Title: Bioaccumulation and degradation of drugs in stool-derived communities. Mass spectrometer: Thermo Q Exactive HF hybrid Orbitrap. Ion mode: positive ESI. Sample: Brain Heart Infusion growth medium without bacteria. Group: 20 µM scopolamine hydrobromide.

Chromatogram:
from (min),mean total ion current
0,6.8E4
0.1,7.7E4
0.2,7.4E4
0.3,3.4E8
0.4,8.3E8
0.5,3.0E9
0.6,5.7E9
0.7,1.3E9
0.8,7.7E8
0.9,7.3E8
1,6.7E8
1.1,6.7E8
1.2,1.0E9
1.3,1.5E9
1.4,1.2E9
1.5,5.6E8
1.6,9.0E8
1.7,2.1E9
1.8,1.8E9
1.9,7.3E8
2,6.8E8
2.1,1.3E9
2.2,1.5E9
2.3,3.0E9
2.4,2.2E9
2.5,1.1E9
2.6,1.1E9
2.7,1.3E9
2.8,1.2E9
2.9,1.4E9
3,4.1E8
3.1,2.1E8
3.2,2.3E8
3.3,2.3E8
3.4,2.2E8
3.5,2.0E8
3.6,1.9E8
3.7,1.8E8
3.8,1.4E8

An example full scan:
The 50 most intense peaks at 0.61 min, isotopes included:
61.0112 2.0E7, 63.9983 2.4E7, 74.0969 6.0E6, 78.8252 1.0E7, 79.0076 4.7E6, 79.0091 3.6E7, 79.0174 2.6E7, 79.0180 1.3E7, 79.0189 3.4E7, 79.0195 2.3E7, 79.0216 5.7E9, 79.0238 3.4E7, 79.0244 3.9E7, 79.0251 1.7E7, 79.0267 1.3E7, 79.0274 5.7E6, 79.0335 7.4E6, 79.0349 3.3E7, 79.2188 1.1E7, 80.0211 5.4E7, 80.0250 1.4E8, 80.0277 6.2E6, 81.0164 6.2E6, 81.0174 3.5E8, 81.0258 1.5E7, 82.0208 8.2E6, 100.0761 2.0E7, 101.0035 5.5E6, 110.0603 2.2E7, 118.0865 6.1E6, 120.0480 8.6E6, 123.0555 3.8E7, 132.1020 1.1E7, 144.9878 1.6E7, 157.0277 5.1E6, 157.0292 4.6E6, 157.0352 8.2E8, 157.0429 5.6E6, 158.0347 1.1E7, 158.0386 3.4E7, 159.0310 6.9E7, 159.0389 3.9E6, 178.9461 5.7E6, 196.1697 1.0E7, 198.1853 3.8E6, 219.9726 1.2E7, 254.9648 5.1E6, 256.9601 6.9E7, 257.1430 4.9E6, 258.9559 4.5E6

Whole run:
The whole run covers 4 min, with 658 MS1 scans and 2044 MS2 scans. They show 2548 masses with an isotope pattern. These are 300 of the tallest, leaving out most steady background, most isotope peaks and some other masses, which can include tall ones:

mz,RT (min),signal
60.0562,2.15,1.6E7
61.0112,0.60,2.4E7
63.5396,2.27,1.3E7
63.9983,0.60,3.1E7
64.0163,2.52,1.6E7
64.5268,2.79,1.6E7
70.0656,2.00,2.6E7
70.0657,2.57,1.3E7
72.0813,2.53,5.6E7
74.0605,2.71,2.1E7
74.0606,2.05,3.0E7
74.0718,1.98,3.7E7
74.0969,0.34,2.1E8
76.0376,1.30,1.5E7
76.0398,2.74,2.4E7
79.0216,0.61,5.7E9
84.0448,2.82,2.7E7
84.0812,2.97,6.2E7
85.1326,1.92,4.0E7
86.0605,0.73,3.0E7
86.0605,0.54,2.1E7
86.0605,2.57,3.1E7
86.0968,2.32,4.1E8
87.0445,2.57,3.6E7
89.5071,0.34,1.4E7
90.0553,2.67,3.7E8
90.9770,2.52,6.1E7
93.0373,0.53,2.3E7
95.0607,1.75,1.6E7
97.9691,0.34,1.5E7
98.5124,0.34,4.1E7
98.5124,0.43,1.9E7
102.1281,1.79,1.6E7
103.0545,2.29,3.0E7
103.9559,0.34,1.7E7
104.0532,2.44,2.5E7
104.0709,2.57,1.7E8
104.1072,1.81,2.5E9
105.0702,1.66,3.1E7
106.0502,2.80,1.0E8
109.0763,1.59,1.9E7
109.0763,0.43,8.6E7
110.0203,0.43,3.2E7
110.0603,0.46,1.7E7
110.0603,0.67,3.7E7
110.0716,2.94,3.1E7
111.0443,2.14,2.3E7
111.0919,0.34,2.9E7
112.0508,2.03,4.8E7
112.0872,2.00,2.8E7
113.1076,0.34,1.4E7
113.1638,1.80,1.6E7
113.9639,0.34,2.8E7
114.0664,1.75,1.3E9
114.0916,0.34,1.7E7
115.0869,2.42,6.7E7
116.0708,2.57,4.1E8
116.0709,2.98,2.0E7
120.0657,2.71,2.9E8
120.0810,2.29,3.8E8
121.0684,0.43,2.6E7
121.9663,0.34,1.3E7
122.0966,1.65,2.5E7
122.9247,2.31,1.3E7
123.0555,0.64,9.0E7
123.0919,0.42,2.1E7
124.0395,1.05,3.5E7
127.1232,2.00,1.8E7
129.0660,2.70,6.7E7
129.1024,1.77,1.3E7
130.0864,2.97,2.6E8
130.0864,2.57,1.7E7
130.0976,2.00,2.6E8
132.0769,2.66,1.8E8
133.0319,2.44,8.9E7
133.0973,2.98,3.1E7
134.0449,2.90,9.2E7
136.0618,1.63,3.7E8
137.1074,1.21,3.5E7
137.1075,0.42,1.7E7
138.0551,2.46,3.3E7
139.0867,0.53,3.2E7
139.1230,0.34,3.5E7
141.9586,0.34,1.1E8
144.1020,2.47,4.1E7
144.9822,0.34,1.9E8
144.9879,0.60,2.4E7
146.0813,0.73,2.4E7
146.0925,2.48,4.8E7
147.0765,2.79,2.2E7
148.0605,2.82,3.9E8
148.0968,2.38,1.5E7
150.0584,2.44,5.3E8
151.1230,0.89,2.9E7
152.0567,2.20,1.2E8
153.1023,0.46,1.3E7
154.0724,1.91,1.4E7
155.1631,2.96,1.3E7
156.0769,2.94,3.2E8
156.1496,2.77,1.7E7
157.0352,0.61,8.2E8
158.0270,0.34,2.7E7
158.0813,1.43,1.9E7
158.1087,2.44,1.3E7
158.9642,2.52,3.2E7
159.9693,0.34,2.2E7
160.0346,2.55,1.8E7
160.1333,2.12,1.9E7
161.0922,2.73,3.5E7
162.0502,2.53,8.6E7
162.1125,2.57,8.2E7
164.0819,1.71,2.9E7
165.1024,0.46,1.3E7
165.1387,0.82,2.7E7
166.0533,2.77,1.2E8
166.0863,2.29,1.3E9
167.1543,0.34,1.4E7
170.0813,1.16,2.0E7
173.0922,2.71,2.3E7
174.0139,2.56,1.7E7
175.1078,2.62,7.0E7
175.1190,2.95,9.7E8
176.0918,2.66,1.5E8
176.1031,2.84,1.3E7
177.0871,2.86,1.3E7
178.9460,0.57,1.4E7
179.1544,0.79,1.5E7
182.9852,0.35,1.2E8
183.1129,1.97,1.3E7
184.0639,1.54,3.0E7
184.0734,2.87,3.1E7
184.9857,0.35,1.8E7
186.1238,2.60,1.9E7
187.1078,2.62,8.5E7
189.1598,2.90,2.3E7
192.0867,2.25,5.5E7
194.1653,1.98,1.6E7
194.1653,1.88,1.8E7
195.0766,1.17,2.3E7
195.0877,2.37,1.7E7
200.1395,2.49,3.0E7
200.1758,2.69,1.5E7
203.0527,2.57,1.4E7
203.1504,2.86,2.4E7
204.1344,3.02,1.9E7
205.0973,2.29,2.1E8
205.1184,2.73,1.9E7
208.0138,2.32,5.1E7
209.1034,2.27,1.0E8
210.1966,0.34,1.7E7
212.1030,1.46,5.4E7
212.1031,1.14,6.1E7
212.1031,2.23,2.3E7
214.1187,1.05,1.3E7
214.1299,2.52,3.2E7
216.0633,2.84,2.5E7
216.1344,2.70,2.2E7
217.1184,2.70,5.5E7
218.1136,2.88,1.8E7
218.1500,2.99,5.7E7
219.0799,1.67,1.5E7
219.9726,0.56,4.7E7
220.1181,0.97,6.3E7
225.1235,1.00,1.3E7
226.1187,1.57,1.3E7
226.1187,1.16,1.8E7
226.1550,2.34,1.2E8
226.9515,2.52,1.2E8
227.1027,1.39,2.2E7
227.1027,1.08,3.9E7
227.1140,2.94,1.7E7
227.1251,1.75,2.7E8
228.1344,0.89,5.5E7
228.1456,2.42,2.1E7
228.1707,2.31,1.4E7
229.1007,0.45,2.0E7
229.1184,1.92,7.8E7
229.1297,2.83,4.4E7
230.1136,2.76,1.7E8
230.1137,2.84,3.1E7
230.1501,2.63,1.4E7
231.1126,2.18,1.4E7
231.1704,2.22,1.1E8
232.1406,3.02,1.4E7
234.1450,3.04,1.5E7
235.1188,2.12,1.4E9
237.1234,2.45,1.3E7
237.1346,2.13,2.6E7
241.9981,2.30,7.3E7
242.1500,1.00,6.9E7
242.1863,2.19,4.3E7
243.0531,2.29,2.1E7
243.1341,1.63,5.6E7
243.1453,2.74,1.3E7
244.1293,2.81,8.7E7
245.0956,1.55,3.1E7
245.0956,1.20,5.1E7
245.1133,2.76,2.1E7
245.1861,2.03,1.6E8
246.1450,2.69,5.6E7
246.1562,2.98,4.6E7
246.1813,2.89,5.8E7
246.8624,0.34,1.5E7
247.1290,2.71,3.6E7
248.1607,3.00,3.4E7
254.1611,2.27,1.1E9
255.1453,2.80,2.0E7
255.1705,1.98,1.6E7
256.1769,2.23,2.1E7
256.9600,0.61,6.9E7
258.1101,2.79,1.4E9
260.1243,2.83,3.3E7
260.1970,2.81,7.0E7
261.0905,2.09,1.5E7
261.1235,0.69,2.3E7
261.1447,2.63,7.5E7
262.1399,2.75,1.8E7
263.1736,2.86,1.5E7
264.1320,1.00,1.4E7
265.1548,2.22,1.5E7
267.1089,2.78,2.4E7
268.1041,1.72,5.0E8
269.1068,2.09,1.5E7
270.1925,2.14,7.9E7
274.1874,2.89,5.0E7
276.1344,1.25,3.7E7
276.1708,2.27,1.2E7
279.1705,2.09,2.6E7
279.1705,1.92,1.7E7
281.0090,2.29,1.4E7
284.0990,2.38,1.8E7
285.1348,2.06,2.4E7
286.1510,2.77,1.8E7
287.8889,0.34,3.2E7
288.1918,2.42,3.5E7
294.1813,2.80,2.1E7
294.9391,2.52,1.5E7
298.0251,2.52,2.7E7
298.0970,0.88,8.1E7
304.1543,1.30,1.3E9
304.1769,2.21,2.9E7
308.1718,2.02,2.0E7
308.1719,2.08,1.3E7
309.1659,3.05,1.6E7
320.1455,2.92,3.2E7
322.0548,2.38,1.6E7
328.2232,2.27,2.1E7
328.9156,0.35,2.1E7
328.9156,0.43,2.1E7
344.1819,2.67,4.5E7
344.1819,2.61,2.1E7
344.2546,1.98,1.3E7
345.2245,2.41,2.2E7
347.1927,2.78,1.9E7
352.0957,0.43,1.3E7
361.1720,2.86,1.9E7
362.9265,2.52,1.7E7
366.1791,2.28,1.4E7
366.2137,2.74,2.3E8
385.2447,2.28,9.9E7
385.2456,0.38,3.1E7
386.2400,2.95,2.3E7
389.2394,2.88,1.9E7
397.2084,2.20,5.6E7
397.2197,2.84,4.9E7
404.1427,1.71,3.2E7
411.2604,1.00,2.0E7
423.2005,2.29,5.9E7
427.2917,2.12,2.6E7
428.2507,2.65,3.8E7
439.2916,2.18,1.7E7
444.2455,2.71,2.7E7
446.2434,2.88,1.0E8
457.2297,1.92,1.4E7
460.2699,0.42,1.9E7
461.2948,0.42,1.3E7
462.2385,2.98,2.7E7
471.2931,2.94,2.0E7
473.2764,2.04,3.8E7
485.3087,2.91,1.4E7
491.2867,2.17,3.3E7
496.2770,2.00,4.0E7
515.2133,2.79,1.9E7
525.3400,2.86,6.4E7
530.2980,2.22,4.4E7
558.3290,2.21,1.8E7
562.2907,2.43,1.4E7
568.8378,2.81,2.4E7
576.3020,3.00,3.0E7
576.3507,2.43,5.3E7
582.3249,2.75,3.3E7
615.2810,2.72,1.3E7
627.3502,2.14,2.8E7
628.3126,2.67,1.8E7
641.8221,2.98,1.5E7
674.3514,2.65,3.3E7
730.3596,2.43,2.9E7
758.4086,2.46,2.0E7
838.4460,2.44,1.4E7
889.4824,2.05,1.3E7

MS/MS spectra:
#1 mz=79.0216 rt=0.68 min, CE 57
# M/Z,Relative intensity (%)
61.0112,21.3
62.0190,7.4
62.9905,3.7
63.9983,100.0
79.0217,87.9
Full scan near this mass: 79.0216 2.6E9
Neutral losses: H2O to 61.0112. Dimethyl sulfoxide, C[S+](C)[O-]; C2H6OS, [M+H]+. No standard was run. Confidence 0.90.
Chance of each structure for C2H6OS [M+H]+: Dimethyl sulfoxide, C[S+](C)[O-]: 0.90; not listed: 0.10

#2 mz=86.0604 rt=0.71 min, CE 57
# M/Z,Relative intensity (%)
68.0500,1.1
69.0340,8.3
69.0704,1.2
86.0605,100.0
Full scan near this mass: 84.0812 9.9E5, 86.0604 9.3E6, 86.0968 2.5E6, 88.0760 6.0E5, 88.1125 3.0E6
Neutral losses: NH3 to 69.0340, H2O to 68.0500. [M+H]+ of C4H7NO; a weak lead is 2-Pyrrolidinone, OC1=NCCC1 or something close to it. Confidence 0.66.
Chance of each structure: 2-Pyrrolidinone, OC1=NCCC1 as [M+H]+: 0.44; gamma-Aminobutyric acid, NCCCC(=O)O as [M+H-H2O]+: 0.05; not listed: 0.51

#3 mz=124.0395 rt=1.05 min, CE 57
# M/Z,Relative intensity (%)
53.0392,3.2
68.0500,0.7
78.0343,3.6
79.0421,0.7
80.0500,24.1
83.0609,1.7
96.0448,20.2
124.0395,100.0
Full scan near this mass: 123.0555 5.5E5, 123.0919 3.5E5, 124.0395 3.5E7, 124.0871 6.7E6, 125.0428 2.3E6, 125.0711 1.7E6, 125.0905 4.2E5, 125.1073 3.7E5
Assigned ions: 96.0448 C5H6NO+, 80.0500 C5H6N+, 78.0343 C5H4N+, 68.0500 C4H6N+, 53.0392 C4H5+. nicotinic acid, C6H5NO2, [M+H]+, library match (level 2). SMILES O=C(O)c1cccnc1 The spectrum does not separate it from Isonicotinic acid (O=C(O)c1ccncc1). Class: Pyridines and derivatives.

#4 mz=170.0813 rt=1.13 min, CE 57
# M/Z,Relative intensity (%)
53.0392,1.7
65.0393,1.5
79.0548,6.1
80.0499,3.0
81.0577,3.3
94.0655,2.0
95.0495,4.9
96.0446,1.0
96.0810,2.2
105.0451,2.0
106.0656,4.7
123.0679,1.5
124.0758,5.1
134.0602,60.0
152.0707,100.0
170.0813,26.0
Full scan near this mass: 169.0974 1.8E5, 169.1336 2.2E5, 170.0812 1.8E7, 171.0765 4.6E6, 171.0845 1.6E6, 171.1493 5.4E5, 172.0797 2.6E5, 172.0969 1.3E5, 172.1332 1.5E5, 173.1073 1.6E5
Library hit: pyridoxine; C8H11NO3; [M+H]+; Cc1ncc(CO)c(CO)c1O. Belongs to Pyridines and derivatives.

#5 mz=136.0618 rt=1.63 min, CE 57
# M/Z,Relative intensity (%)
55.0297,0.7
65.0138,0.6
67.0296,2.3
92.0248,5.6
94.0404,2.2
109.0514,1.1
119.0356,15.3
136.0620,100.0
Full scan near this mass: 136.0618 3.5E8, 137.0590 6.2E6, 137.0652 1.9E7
Peaks explained: 119.0356 C5H3N4+, 92.0248 C4H2N3+. C5H5N5, seen as [M+H]+. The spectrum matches Adenine, Nc1nc[nH]c2ncnc1-2 (MSI level 2). Class: Organoheterocyclic compounds > Imidazopyrimidines.

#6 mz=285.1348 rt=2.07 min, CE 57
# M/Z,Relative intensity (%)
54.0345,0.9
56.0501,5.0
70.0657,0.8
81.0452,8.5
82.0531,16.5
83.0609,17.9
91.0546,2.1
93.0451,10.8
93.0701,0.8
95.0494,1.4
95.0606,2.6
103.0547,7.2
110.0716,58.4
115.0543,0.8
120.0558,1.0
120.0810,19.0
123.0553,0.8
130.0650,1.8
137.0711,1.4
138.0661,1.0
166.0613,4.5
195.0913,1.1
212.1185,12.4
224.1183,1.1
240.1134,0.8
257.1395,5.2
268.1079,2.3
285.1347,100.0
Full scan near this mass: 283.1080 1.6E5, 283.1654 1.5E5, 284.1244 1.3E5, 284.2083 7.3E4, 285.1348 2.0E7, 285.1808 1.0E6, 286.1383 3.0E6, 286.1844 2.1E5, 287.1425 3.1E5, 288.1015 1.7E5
[M+H]+ of C15H16N4O2; a weak lead is CYCLO(-HIS-PHE), O=C1NC(Cc2cnc[nH]2)C(=O)NC1Cc1ccccc1 or something close to it. Confidence 0.70. Likely class: Carboxylic acids and derivatives.

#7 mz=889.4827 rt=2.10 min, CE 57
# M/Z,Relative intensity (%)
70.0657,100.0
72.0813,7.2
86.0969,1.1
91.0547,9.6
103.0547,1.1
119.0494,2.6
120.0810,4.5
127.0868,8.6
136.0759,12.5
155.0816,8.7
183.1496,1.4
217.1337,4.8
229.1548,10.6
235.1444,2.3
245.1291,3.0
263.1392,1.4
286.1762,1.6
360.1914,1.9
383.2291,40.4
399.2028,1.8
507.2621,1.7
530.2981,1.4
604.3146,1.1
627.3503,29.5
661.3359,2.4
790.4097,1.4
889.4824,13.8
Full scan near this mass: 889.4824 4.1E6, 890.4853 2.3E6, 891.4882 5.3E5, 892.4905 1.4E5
Fragment formulas: 229.1548 C11H21N2O3+, 155.0816 C7H11N2O2+, 136.0759 C8H10NO+, 127.0868 C6H11N2O+, 91.0547 C7H7+, 70.0657 C4H8N+. [M+H]+ of C46H64N8O10; a weak lead is CCC(C)C(NC(=O)C1CCCN1C(=O)CNC(=O)C1CCCN1C(=O)C(Cc1ccccc1)NC(=O)C1CCCN1C(=O)C(Cc1ccc(O)cc1)NC(=O)C(N)C(C)C)C(=O)O or something close to it. Confidence 0.52. Likely class: Carboxylic acids and derivatives.
Chance of each structure for C46H64N8O10 [M+H]+: CCC(C)C(NC(=O)C1CCCN1C(=O)CNC(=O)C1CCCN1C(=O)C(Cc1ccccc1)NC(=O)C1CCCN1C(=O)C(Cc1ccc(O)cc1)NC(=O)C(N)C(C)C)C(=O)O: 0.23; CCC(C)C(NC(=O)C1CCCN1C(=O)CNC(=O)C1CCCN1C(=O)C(Cc1ccccc1)NC(=O)C1CCCN1C(=O)C(NC(=O)C(N)Cc1ccc(O)cc1)C(C)C)C(=O)O (in silico): 0.03; not listed: 0.74

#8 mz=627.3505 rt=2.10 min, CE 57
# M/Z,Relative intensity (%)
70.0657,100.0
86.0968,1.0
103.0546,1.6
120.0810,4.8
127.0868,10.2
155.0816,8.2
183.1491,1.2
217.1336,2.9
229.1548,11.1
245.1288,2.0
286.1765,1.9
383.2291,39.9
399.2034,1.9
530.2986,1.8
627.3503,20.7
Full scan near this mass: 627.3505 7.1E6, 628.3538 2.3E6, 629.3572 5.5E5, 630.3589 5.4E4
[M+H]+ of C32H46N6O7; probably Isoleucine, L-prolyl-phenylalanyl-prolylglycyl-prolyl-, CCC(C)C(NC(=O)C1CCCN1C(=O)CNC(=O)C1CCCN1C(=O)C(Cc1ccccc1)NC(=O)C1CCCN1)C(=O)O or a near isomer. Confidence 0.73. Likely class: Polypeptides.

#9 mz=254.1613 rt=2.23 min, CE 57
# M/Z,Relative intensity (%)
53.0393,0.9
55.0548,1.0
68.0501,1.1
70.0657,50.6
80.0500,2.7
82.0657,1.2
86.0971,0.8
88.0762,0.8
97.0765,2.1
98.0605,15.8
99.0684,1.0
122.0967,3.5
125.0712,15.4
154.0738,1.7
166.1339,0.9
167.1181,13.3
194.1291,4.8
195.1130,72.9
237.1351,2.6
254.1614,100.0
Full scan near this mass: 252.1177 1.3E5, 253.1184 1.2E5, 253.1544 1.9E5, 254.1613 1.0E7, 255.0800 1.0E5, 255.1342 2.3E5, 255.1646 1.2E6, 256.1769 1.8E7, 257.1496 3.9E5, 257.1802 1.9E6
Assigned product ions: 195.1130 C10H15N2O2+, 70.0657 C4H8N+. [M+H]+ of C11H19N5O2; a weak lead is Verpacamide A, NC(N)=NCCCC1NC(=O)C2CCCN2C1=O or something close to it. Confidence 0.68. Likely class: Carboxylic acids and derivatives.

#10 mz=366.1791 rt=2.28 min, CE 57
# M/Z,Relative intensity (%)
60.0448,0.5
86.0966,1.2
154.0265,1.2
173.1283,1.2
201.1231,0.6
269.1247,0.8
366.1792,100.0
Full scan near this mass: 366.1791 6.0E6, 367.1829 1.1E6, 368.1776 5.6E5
[M+K]+ of C16H29N3O4; a weak lead is Leu-Val-Pro, CC(C)CC(N)C(=O)NC(C(=O)N1CCCC1C(=O)O)C(C)C or something close to it. Confidence 0.51. Likely class: Carboxylic acids and derivatives. This ion alone may not settle the call.

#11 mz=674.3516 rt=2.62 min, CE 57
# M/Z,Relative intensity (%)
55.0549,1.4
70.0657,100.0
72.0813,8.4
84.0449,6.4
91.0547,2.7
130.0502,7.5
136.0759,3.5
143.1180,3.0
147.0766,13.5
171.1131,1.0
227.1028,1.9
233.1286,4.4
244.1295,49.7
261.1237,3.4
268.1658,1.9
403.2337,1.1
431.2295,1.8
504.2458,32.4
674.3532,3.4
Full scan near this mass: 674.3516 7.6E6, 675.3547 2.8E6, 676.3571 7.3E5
[M+H]+ of C32H47N7O9; a weak lead is CC(N)C(=O)NC(C(=O)N1CCCC1C(=O)NC(Cc1ccc(O)cc1)C(=O)N1CCCC1C(=O)NC(CCC(N)=O)C(=O)O)C(C)C or something close to it. Confidence 0.55. Likely class: Carboxylic acids and derivatives.

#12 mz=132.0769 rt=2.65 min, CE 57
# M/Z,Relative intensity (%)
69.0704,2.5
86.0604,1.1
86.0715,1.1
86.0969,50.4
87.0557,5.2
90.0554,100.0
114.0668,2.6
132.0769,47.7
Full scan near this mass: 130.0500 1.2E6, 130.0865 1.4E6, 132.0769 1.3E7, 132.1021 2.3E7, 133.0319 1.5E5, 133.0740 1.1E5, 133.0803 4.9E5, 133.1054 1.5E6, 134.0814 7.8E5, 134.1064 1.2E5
Fragment formulas: 90.0554 C3H8NO2+, 87.0557 C3H7N2O+. Likely Creatine, CN(CC(=O)O)C(=N)N (C4H9N3O2, [M+H]+). Confidence 0.88. Likely class: Carboxylic acids and derivatives. The spectrum may be mixed.
Chance of each structure for C4H9N3O2 [M+H]+: Creatine, CN(CC(=O)O)C(=N)N: 0.88; not listed: 0.12

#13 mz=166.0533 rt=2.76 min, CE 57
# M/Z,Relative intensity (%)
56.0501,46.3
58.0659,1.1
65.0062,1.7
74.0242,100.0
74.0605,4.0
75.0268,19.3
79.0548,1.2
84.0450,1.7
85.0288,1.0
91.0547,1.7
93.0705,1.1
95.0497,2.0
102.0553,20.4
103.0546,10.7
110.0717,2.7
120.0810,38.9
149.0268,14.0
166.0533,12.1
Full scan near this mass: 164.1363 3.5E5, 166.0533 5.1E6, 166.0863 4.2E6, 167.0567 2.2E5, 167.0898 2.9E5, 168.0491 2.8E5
Neutral losses: NH3 to 149.0268. Likely Methionine sulfoxide, C[S+]([O-])CCC(N)C(=O)O (C5H11NO3S, [M+H]+). Confidence 0.87. Likely class: Carboxylic acids and derivatives.
Chance of each structure for C5H11NO3S [M+H]+: Methionine sulfoxide, C[S+]([O-])CCC(N)C(=O)O: 0.87; not listed: 0.13

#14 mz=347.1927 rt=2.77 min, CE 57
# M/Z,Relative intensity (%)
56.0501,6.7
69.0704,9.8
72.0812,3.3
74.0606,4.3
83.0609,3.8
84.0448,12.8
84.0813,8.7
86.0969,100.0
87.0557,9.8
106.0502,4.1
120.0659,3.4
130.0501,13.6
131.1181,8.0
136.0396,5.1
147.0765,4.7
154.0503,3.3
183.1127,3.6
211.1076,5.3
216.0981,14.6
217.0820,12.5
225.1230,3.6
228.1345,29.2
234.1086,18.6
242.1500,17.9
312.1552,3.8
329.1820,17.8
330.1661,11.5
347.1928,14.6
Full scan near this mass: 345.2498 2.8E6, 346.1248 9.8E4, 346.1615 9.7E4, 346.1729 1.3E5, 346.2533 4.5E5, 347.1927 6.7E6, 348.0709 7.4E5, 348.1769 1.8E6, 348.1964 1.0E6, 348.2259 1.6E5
Neutral losses: NH3 to 330.1661, H2O to 329.1820. Fragment formulas: 234.1086 C8H16N3O5+, 228.1345 C10H18N3O3+, 86.0969 C5H12N+. [M+H]+ of C14H26N4O6; a weak lead is Ile-Asn-Thr, CCC(C)C(N)C(=O)NC(CC(N)=O)C(=O)NC(C(=O)O)C(C)O or something close to it. Confidence 0.52. Likely class: Polypeptides.
Chance of each structure for C14H26N4O6 [M+H]+: Ile-Asn-Thr, CCC(C)C(N)C(=O)NC(CC(N)=O)C(=O)NC(C(=O)O)C(C)O: 0.42; Leu-Asn-Thr, CC(C)CC(N)C(=O)NC(CC(N)=O)C(=O)NC(C(=O)O)C(C)O: 0.07; not listed: 0.51

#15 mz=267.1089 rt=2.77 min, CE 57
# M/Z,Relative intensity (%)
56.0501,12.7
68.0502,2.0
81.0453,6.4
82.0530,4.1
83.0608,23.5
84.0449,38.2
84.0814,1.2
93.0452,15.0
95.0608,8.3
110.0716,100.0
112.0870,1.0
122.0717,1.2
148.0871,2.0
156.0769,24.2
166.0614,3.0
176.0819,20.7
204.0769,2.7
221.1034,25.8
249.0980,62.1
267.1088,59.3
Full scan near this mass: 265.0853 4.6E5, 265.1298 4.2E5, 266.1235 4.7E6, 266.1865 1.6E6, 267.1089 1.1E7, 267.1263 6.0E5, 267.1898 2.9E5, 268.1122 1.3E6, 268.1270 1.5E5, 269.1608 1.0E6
Neutral losses: H2O to 249.0980, CH2O2 to 221.1034. Assigned product ions: 249.0980 C11H13N4O3+, 110.0716 C5H8N3+, 84.0449 C4H6NO+. [M+H]+ of C11H14N4O4; a weak lead is O=C1CCC(C(=O)NC(Cc2cnc[nH]2)C(=O)O)N1 or something close to it. Confidence 0.62. Likely class: Carboxylic acids and derivatives.

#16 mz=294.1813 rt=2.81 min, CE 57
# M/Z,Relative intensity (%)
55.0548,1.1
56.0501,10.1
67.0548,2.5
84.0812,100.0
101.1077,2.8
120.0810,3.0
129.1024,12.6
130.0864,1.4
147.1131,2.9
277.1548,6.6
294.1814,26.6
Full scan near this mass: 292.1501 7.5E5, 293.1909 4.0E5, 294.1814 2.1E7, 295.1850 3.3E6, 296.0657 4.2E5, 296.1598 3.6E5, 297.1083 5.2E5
[M+H]+ of C15H23N3O3; a weak lead is Lysylphenylalanine, NCCCCC(N)C(=O)NC(Cc1ccccc1)C(=O)O or something close to it. Confidence 0.59. Likely class: Carboxylic acids and derivatives.

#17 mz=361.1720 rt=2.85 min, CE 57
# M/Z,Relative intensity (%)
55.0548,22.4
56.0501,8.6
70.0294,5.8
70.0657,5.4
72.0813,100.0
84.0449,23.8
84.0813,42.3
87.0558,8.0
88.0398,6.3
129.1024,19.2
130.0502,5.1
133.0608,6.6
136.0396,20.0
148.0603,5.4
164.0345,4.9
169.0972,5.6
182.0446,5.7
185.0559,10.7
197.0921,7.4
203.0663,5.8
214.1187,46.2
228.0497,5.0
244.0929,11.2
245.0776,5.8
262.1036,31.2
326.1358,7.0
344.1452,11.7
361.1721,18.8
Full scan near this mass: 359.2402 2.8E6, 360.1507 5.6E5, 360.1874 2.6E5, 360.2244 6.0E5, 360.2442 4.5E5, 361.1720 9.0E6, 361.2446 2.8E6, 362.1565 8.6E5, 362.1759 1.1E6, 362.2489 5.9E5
Neutral losses: NH3 to 344.1452. [M+H]+ of C14H24N4O7; a weak lead is Val-Asn-Glu, CC(C)C(N)C(=O)NC(CC(N)=O)C(=O)NC(CCC(=O)O)C(=O)O or something close to it. Confidence 0.59.

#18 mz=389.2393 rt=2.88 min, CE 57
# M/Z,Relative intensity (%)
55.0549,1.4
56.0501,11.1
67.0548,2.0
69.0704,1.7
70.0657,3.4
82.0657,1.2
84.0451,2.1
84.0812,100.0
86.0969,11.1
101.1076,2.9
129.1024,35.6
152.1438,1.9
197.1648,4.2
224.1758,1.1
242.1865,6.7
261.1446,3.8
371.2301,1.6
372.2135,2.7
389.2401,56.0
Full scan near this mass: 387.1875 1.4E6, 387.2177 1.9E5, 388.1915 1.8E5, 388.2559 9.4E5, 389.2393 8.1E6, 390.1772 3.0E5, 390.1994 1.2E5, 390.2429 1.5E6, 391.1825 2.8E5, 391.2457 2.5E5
[M+H]+ of C17H32N4O6; a weak lead is Lys-Ile-Glu, CCC(C)C(NC(=O)C(N)CCCCN)C(=O)NC(CCC(=O)O)C(=O)O or something close to it. Confidence 0.51. Likely class: Polypeptides.
Chance of each structure for C17H32N4O6 [M+H]+: Lys-Ile-Glu, CCC(C)C(NC(=O)C(N)CCCCN)C(=O)NC(CCC(=O)O)C(=O)O: 0.30; Lys-Leu-Glu, CC(C)CC(NC(=O)C(N)CCCCN)C(=O)NC(CCC(=O)O)C(=O)O: 0.11; not listed: 0.59

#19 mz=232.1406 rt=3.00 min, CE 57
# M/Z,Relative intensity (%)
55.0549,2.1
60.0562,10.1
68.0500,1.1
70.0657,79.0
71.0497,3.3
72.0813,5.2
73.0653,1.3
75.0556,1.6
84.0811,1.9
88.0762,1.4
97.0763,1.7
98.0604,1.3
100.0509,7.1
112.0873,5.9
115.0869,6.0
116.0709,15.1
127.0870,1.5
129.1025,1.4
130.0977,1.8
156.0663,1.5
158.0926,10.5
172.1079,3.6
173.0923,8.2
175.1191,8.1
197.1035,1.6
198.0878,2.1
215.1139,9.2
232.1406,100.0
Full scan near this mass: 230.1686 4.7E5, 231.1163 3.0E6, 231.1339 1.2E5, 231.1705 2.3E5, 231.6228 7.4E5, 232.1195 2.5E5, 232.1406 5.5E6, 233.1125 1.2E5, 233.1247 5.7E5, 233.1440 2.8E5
Neutral losses: NH3 to 215.1139. [M+H]+ of C8H17N5O3; a weak lead is Gly-Arg, N=C(N)NCCCC(NC(=O)CN)C(=O)O or something close to it. Confidence 0.66. Likely class: Carboxylic acids and derivatives.

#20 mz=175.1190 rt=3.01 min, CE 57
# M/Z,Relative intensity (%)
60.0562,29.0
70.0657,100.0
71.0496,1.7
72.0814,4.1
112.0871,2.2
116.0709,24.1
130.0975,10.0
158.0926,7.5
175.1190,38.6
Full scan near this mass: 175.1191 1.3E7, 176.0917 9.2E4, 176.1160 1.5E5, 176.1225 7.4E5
Neutral losses: H3N (ammonia) to 158.0926. Neutral formula C6H14N4O2 ([M+H]+); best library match Arginine, SMILES N(CCCC(N)C(=O)O)C(=N)N. Belongs to Carboxylic acids and derivatives.

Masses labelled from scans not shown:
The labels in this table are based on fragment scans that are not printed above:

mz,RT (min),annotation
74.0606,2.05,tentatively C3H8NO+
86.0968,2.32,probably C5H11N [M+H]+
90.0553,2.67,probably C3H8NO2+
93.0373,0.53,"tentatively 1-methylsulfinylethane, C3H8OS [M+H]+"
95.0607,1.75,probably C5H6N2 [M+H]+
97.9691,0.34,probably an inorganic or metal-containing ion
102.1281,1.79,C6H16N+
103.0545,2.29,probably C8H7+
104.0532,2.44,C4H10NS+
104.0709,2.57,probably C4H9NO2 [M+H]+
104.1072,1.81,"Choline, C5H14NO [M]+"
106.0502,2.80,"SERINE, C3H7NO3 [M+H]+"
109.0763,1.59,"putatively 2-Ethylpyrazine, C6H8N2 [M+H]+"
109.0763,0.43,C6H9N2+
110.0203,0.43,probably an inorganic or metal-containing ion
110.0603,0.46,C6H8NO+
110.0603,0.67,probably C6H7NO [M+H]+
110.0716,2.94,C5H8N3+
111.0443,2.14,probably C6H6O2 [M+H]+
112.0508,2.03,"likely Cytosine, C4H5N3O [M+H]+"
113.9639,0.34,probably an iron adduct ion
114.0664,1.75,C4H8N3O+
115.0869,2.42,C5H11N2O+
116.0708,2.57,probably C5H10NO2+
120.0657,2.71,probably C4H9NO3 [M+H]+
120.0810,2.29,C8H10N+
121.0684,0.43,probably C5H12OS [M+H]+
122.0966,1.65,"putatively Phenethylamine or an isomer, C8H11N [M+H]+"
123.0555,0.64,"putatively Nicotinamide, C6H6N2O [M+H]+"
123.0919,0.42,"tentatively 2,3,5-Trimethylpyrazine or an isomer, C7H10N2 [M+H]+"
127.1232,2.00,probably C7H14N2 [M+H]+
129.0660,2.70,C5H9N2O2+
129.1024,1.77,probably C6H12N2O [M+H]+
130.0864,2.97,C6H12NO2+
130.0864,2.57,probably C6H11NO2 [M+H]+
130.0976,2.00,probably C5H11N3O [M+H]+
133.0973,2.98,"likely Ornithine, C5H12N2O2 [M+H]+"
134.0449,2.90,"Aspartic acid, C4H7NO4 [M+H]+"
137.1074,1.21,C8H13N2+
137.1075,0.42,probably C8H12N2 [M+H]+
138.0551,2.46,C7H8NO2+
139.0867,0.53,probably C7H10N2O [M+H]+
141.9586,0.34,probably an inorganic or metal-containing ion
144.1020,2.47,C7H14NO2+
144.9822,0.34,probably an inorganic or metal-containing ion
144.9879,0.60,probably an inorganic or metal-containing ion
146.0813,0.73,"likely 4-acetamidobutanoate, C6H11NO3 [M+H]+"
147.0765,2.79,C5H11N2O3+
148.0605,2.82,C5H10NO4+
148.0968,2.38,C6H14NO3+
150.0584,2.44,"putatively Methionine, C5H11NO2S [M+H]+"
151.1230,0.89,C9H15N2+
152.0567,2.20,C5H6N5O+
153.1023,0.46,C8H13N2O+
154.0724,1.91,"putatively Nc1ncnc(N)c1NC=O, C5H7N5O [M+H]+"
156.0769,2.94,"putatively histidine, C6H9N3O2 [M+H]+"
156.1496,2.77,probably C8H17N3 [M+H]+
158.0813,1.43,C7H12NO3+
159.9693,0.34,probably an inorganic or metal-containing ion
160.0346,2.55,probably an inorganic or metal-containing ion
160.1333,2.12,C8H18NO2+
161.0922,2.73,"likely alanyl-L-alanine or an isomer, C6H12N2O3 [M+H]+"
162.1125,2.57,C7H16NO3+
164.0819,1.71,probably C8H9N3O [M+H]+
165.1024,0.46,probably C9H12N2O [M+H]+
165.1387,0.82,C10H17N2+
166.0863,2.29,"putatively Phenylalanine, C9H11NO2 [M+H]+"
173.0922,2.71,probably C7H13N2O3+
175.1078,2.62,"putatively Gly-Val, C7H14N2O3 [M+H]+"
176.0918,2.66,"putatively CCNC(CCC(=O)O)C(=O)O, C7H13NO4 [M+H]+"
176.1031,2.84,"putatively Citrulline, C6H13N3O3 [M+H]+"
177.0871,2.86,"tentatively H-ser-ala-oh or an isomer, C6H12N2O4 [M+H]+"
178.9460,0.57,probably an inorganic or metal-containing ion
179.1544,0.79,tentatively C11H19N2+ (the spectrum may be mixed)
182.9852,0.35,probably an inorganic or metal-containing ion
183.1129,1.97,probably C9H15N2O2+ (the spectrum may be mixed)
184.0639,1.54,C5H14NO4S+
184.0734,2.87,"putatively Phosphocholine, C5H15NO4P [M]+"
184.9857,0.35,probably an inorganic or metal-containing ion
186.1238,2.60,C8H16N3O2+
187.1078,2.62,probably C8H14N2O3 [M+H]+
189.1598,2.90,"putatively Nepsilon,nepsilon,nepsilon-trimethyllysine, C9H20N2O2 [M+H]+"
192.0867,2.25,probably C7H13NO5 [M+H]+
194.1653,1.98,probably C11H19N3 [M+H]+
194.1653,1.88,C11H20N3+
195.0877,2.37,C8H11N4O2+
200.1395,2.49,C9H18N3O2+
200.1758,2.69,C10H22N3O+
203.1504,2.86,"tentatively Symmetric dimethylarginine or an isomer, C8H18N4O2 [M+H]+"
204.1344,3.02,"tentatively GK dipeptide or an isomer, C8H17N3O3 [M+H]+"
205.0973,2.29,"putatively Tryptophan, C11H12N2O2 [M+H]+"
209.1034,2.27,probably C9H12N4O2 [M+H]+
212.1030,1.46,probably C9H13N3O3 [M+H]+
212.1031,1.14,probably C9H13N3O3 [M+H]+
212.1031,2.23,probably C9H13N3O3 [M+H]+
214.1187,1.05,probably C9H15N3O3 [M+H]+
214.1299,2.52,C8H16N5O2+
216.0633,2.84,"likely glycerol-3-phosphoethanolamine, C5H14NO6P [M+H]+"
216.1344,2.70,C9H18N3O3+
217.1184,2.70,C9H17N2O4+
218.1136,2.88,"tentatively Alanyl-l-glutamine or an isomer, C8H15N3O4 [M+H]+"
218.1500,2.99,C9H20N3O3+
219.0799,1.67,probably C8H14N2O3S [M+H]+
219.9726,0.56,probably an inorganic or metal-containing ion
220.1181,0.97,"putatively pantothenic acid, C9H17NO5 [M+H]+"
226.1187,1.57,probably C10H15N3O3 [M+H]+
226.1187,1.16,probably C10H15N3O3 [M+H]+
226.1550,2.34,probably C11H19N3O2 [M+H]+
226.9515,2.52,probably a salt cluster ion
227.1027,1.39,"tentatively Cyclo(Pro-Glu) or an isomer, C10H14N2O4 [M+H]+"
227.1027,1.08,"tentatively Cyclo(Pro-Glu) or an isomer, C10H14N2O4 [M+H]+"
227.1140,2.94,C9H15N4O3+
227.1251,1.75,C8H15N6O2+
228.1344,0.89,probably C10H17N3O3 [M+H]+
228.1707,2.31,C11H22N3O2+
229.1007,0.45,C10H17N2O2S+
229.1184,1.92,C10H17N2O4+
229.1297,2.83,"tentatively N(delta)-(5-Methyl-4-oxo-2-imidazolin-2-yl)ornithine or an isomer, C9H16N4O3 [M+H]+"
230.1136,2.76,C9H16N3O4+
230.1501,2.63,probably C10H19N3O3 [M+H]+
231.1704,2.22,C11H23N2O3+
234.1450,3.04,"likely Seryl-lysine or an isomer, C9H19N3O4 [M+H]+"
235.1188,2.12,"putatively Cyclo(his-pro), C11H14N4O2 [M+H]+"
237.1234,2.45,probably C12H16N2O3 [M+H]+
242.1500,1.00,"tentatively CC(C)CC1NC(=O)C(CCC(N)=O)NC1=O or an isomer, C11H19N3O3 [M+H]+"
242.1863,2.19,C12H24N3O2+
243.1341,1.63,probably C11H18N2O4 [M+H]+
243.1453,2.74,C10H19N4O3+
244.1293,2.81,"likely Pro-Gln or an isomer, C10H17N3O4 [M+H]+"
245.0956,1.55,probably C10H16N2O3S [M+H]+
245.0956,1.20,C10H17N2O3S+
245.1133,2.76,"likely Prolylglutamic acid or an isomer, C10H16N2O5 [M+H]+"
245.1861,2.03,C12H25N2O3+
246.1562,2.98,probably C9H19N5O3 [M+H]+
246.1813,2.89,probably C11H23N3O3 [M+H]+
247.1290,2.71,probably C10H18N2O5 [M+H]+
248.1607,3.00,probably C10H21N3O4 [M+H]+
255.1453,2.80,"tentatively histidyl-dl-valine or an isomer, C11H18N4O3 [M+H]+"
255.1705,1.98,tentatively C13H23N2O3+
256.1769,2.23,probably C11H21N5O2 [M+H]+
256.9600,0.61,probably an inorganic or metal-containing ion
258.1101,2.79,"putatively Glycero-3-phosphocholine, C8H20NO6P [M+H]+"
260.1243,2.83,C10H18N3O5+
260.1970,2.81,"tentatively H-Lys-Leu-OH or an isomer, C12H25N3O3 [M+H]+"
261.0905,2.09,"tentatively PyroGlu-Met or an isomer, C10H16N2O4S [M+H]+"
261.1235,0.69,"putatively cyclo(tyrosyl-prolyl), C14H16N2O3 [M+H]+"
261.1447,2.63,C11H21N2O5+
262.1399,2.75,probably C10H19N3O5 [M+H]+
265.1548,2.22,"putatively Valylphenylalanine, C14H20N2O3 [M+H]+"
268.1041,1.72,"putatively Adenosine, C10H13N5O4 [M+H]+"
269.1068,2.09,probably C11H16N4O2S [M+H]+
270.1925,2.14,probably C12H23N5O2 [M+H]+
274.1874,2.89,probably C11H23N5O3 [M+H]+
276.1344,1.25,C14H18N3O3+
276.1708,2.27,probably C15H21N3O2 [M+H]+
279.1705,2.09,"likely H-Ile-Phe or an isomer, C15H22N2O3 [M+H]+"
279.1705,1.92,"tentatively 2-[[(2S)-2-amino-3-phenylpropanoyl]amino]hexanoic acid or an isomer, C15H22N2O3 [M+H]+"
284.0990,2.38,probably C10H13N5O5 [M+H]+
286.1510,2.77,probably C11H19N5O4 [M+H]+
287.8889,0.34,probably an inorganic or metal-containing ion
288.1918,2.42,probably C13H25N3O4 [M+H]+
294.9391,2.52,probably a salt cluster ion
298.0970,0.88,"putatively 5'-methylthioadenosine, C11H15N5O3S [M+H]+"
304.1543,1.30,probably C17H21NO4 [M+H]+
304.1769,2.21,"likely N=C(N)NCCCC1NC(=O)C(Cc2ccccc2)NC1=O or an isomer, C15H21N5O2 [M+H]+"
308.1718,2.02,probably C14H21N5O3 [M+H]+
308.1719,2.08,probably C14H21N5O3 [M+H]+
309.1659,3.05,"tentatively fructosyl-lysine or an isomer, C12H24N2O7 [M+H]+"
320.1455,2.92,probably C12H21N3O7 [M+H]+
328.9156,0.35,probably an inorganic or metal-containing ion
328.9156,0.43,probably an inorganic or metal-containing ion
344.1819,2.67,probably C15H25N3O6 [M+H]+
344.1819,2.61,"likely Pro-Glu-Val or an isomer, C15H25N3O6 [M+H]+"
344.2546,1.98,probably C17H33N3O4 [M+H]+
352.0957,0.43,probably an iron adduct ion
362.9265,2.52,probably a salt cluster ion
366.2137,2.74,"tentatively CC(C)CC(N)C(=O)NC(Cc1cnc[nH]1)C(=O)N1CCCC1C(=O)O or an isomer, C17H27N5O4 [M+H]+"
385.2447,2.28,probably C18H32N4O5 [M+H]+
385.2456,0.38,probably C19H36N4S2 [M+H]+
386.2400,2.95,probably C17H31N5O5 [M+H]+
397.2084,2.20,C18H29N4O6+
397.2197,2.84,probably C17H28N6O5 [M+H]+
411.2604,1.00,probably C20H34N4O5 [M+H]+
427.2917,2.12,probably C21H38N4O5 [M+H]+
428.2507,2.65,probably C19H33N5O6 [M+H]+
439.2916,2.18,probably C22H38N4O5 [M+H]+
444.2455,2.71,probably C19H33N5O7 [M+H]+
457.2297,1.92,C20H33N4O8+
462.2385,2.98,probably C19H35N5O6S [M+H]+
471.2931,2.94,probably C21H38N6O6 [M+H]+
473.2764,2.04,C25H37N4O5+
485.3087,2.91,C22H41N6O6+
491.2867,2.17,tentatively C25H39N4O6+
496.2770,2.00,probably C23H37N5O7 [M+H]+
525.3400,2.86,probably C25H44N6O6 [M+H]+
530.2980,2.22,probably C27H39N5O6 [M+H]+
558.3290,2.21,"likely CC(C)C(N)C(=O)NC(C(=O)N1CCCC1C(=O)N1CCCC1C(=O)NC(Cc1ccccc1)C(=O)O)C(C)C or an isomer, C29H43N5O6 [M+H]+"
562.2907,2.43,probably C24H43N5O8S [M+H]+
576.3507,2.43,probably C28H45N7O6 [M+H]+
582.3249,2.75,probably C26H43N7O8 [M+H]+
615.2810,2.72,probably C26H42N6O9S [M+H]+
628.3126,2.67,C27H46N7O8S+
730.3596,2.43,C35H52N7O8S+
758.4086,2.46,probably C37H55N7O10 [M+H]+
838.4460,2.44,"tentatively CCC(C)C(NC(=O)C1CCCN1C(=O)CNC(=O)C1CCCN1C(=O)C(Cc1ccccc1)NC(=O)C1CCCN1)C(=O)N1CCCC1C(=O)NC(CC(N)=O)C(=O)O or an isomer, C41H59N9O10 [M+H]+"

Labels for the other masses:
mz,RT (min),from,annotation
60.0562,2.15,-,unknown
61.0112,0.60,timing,"probably [M+H-H2O]+ of the molecule that gives 79.0216 (Dimethyl sulfoxide), usually a lab contaminant"
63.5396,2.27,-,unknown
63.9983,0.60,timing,"probably an in-source fragment of the molecule that gives 79.0216 (Dimethyl sulfoxide), usually a lab contaminant"
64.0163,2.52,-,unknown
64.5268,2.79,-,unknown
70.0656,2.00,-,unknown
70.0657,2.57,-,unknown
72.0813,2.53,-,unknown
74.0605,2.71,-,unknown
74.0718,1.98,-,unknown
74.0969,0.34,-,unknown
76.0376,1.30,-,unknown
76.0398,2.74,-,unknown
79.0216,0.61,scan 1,"Dimethyl sulfoxide, C2H6OS [M+H]+, usually a lab contaminant"
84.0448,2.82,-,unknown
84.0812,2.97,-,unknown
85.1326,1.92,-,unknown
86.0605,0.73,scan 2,"tentatively 2-Pyrrolidinone or an isomer, C4H7NO [M+H]+"
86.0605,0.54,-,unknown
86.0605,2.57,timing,probably [M+H-H2O]+ of the molecule that gives 104.0709 (C4H9NO2)
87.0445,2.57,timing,probably [M+H-NH3]+ of the molecule that gives 104.0709 (C4H9NO2)
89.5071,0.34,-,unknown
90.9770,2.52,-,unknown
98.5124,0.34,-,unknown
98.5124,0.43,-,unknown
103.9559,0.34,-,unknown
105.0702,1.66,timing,probably [M+H-NH3]+ of the molecule that gives 122.0966 (putatively Phenethylamine or an isomer)
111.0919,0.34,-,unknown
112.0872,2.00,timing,probably [M+H-H2O]+ of the molecule that gives 130.0976 (C5H11N3O)
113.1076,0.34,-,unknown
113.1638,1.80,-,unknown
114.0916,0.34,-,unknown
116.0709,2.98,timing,probably [M+H-NH3]+ of the molecule that gives 133.0973 (likely Ornithine)
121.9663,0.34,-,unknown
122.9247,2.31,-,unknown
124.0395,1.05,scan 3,"putatively nicotinic acid or an isomer, C6H5NO2 [M+H]+"
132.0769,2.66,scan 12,"likely Creatine, C4H9N3O2 [M+H]+ (the spectrum may be mixed)"
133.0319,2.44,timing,probably [M+H-NH3]+ of the molecule that gives 150.0584 (putatively Methionine)
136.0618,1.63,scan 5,"putatively Adenine, C5H5N5 [M+H]+"
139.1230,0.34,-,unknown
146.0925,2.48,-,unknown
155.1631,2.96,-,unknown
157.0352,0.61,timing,"probably [2M+H]+ of the molecule that gives 79.0216 (Dimethyl sulfoxide), usually a lab contaminant"
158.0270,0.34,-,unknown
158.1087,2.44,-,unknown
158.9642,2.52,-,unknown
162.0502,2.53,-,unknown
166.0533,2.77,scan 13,"likely Methionine sulfoxide, C5H11NO3S [M+H]+"
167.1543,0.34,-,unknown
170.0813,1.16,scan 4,"putatively pyridoxine, C8H11NO3 [M+H]+"
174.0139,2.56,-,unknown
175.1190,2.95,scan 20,"putatively Arginine, C6H14N4O2 [M+H]+"
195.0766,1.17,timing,probably [M+H-NH3]+ of the molecule that gives 212.1031 (C9H13N3O3)
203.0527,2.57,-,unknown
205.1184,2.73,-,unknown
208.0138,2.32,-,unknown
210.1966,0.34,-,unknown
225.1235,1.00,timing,probably [M+H-NH3]+ of the molecule that gives 242.1500 (tentatively CC(C)CC1NC(=O)C(CCC(N)=O)NC1=O or an isomer)
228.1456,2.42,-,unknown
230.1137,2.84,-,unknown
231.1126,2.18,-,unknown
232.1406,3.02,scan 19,"tentatively Gly-Arg or an isomer, C8H17N5O3 [M+H]+"
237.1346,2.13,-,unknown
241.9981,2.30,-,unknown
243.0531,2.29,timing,probably [M+K]+ of the molecule that gives 205.0973 (putatively Tryptophan)
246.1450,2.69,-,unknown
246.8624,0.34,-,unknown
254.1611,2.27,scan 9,"tentatively Verpacamide A or an isomer, C11H19N5O2 [M+H]+"
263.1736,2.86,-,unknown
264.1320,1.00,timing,probably [M+Na]+ of the molecule that gives 242.1500 (tentatively CC(C)CC1NC(=O)C(CCC(N)=O)NC1=O or an isomer)
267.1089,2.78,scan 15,"tentatively O=C1CCC(C(=O)NC(Cc2cnc[nH]2)C(=O)O)N1 or an isomer, C11H14N4O4 [M+H]+"
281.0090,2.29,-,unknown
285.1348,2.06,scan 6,"tentatively CYCLO(-HIS-PHE) or an isomer, C15H16N4O2 [M+H]+"
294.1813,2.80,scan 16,"tentatively Lysylphenylalanine or an isomer, C15H23N3O3 [M+H]+"
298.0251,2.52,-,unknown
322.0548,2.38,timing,probably [M+K]+ of the molecule that gives 284.0990 (C10H13N5O5)
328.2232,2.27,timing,probably [M+H]+ of the molecule that gives 366.1791 (tentatively Leu-Val-Pro or an isomer)
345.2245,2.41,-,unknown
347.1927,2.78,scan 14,"tentatively Ile-Asn-Thr or an isomer, C14H26N4O6 [M+H]+"
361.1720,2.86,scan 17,"tentatively Val-Asn-Glu or an isomer, C14H24N4O7 [M+H]+"
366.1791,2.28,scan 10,"tentatively Leu-Val-Pro or an isomer, C16H29N3O4 [M+K]+"
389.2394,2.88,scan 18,"tentatively Lys-Ile-Glu or an isomer, C17H32N4O6 [M+H]+"
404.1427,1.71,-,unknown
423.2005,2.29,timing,probably [M+K]+ of the molecule that gives 385.2447 (C18H32N4O5)
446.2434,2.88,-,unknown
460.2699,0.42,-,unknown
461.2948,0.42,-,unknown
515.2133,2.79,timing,probably [2M+H]+ of the molecule that gives 258.1101 (putatively Glycero-3-phosphocholine)
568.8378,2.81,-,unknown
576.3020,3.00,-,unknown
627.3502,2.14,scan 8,"likely Isoleucine, L-prolyl-phenylalanyl-prolylglycyl-prolyl- or an isomer, C32H46N6O7 [M+H]+"
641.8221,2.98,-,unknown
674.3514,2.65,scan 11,"tentatively CC(N)C(=O)NC(C(=O)N1CCCC1C(=O)NC(Cc1ccc(O)cc1)C(=O)N1CCCC1C(=O)NC(CCC(N)=O)C(=O)O)C(C)C or an isomer, C32H47N7O9 [M+H]+"
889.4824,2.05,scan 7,"tentatively CCC(C)C(NC(=O)C1CCCN1C(=O)CNC(=O)C1CCCN1C(=O)C(Cc1ccccc1)NC(=O)C1CCCN1C(=O)C(Cc1ccc(O)cc1)NC(=O)C(N)C(C)C)C(=O)O or an isomer, C46H64N8O10 [M+H]+"

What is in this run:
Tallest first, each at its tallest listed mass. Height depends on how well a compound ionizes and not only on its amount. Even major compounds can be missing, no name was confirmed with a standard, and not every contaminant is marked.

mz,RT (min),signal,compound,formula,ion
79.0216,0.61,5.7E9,"Dimethyl sulfoxide, usually a lab contaminant",C2H6OS,[M+H]+
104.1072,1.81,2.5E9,Choline,C5H14NO,[M]+
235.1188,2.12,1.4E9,putatively Cyclo(his-pro),C11H14N4O2,[M+H]+
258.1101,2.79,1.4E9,putatively Glycero-3-phosphocholine,C8H20NO6P,[M+H]+
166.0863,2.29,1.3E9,putatively Phenylalanine,C9H11NO2,[M+H]+
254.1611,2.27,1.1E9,tentatively Verpacamide A or an isomer,C11H19N5O2,[M+H]+
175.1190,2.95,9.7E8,putatively Arginine,C6H14N4O2,[M+H]+
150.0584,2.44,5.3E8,putatively Methionine,C5H11NO2S,[M+H]+
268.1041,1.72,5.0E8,putatively Adenosine,C10H13N5O4,[M+H]+
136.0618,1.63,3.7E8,putatively Adenine,C5H5N5,[M+H]+
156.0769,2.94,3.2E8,putatively histidine,C6H9N3O2,[M+H]+
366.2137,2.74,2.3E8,tentatively CC(C)CC(N)C(=O)NC(Cc1cnc[nH]1)C(=O)N1CCCC1C(=O)O or an isomer,C17H27N5O4,[M+H]+
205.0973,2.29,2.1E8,putatively Tryptophan,C11H12N2O2,[M+H]+
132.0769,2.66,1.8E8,likely Creatine (the spectrum may be mixed),C4H9N3O2,[M+H]+
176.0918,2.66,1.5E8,putatively CCNC(CCC(=O)O)C(=O)O,C7H13NO4,[M+H]+
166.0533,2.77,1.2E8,likely Methionine sulfoxide,C5H11NO3S,[M+H]+
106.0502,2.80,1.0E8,SERINE,C3H7NO3,[M+H]+
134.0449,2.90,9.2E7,Aspartic acid,C4H7NO4,[M+H]+
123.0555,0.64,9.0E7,putatively Nicotinamide,C6H6N2O,[M+H]+
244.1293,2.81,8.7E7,likely Pro-Gln or an isomer,C10H17N3O4,[M+H]+
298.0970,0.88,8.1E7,putatively 5'-methylthioadenosine,C11H15N5O3S,[M+H]+
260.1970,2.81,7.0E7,tentatively H-Lys-Leu-OH or an isomer,C12H25N3O3,[M+H]+
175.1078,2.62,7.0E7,putatively Gly-Val,C7H14N2O3,[M+H]+
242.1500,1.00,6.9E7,tentatively CC(C)CC1NC(=O)C(CCC(N)=O)NC1=O or an isomer,C11H19N3O3,[M+H]+
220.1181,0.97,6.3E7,putatively pantothenic acid,C9H17NO5,[M+H]+
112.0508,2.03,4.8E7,likely Cytosine,C4H5N3O,[M+H]+
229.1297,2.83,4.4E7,tentatively N(delta)-(5-Methyl-4-oxo-2-imidazolin-2-yl)ornithine or an isomer,C9H16N4O3,[M+H]+
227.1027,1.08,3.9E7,tentatively Cyclo(Pro-Glu) or an isomer,C10H14N2O4,[M+H]+
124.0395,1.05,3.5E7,putatively nicotinic acid or an isomer,C6H5NO2,[M+H]+
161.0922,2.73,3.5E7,likely alanyl-L-alanine or an isomer,C6H12N2O3,[M+H]+
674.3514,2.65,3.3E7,tentatively CC(N)C(=O)NC(C(=O)N1CCCC1C(=O)NC(Cc1ccc(O)cc1)C(=O)N1CCCC1C(=O)NC(CCC(N)=O)C(=O)O)C(C)C or an isomer,C32H47N7O9,[M+H]+
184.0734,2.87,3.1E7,putatively Phosphocholine,C5H15NO4P,[M]+
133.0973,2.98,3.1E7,likely Ornithine,C5H12N2O2,[M+H]+
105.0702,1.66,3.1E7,putatively Phenethylamine or an isomer,C8H11N,probably [M+H-NH3]+
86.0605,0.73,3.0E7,tentatively 2-Pyrrolidinone or an isomer,C4H7NO,[M+H]+
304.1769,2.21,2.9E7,likely N=C(N)NCCCC1NC(=O)C(Cc2ccccc2)NC1=O or an isomer,C15H21N5O2,[M+H]+
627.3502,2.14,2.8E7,"likely Isoleucine, L-prolyl-phenylalanyl-prolylglycyl-prolyl- or an isomer",C32H46N6O7,[M+H]+
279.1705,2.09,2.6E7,likely H-Ile-Phe or an isomer,C15H22N2O3,[M+H]+
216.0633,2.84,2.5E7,likely glycerol-3-phosphoethanolamine,C5H14NO6P,[M+H]+
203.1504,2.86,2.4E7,tentatively Symmetric dimethylarginine or an isomer,C8H18N4O2,[M+H]+
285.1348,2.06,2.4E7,tentatively CYCLO(-HIS-PHE) or an isomer,C15H16N4O2,[M+H]+
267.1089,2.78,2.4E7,tentatively O=C1CCC(C(=O)NC(Cc2cnc[nH]2)C(=O)O)N1 or an isomer,C11H14N4O4,[M+H]+
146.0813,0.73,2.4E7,likely 4-acetamidobutanoate,C6H11NO3,[M+H]+
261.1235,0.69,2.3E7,putatively cyclo(tyrosyl-prolyl),C14H16N2O3,[M+H]+
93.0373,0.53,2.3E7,tentatively 1-methylsulfinylethane,C3H8OS,[M+H]+
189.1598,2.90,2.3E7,"putatively Nepsilon,nepsilon,nepsilon-trimethyllysine",C9H20N2O2,[M+H]+
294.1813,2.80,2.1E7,tentatively Lysylphenylalanine or an isomer,C15H23N3O3,[M+H]+
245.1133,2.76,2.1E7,likely Prolylglutamic acid or an isomer,C10H16N2O5,[M+H]+
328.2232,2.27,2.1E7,tentatively Leu-Val-Pro or an isomer,C16H29N3O4,probably [M+H]+
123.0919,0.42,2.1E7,"tentatively 2,3,5-Trimethylpyrazine or an isomer",C7H10N2,[M+H]+
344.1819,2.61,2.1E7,likely Pro-Glu-Val or an isomer,C15H25N3O6,[M+H]+
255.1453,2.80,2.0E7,tentatively histidyl-dl-valine or an isomer,C11H18N4O3,[M+H]+
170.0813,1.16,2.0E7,putatively pyridoxine,C8H11NO3,[M+H]+
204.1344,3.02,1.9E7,tentatively GK dipeptide or an isomer,C8H17N3O3,[M+H]+
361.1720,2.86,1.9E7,tentatively Val-Asn-Glu or an isomer,C14H24N4O7,[M+H]+
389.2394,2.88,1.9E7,tentatively Lys-Ile-Glu or an isomer,C17H32N4O6,[M+H]+
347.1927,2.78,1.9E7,tentatively Ile-Asn-Thr or an isomer,C14H26N4O6,[M+H]+
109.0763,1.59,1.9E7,putatively 2-Ethylpyrazine,C6H8N2,[M+H]+
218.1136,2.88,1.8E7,tentatively Alanyl-l-glutamine or an isomer,C8H15N3O4,[M+H]+
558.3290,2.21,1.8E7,likely CC(C)C(N)C(=O)NC(C(=O)N1CCCC1C(=O)N1CCCC1C(=O)NC(Cc1ccccc1)C(=O)O)C(C)C or an isomer,C29H43N5O6,[M+H]+
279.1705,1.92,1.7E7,tentatively 2-[[(2S)-2-amino-3-phenylpropanoyl]amino]hexanoic acid or an isomer,C15H22N2O3,[M+H]+
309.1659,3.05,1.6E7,tentatively fructosyl-lysine or an isomer,C12H24N2O7,[M+H]+
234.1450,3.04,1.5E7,likely Seryl-lysine or an isomer,C9H19N3O4,[M+H]+
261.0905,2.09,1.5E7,tentatively PyroGlu-Met or an isomer,C10H16N2O4S,[M+H]+
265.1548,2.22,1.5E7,putatively Valylphenylalanine,C14H20N2O3,[M+H]+
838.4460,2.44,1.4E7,tentatively CCC(C)C(NC(=O)C1CCCN1C(=O)CNC(=O)C1CCCN1C(=O)C(Cc1ccccc1)NC(=O)C1CCCN1)C(=O)N1CCCC1C(=O)NC(CC(N)=O)C(=O)O or an isomer,C41H59N9O10,[M+H]+
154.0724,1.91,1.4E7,putatively Nc1ncnc(N)c1NC=O,C5H7N5O,[M+H]+
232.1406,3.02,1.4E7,tentatively Gly-Arg or an isomer,C8H17N5O3,[M+H]+
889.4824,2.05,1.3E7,tentatively CCC(C)C(NC(=O)C1CCCN1C(=O)CNC(=O)C1CCCN1C(=O)C(Cc1ccccc1)NC(=O)C1CCCN1C(=O)C(Cc1ccc(O)cc1)NC(=O)C(N)C(C)C)C(=O)O or an isomer,C46H64N8O10,[M+H]+
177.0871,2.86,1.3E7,tentatively H-ser-ala-oh or an isomer,C6H12N2O4,[M+H]+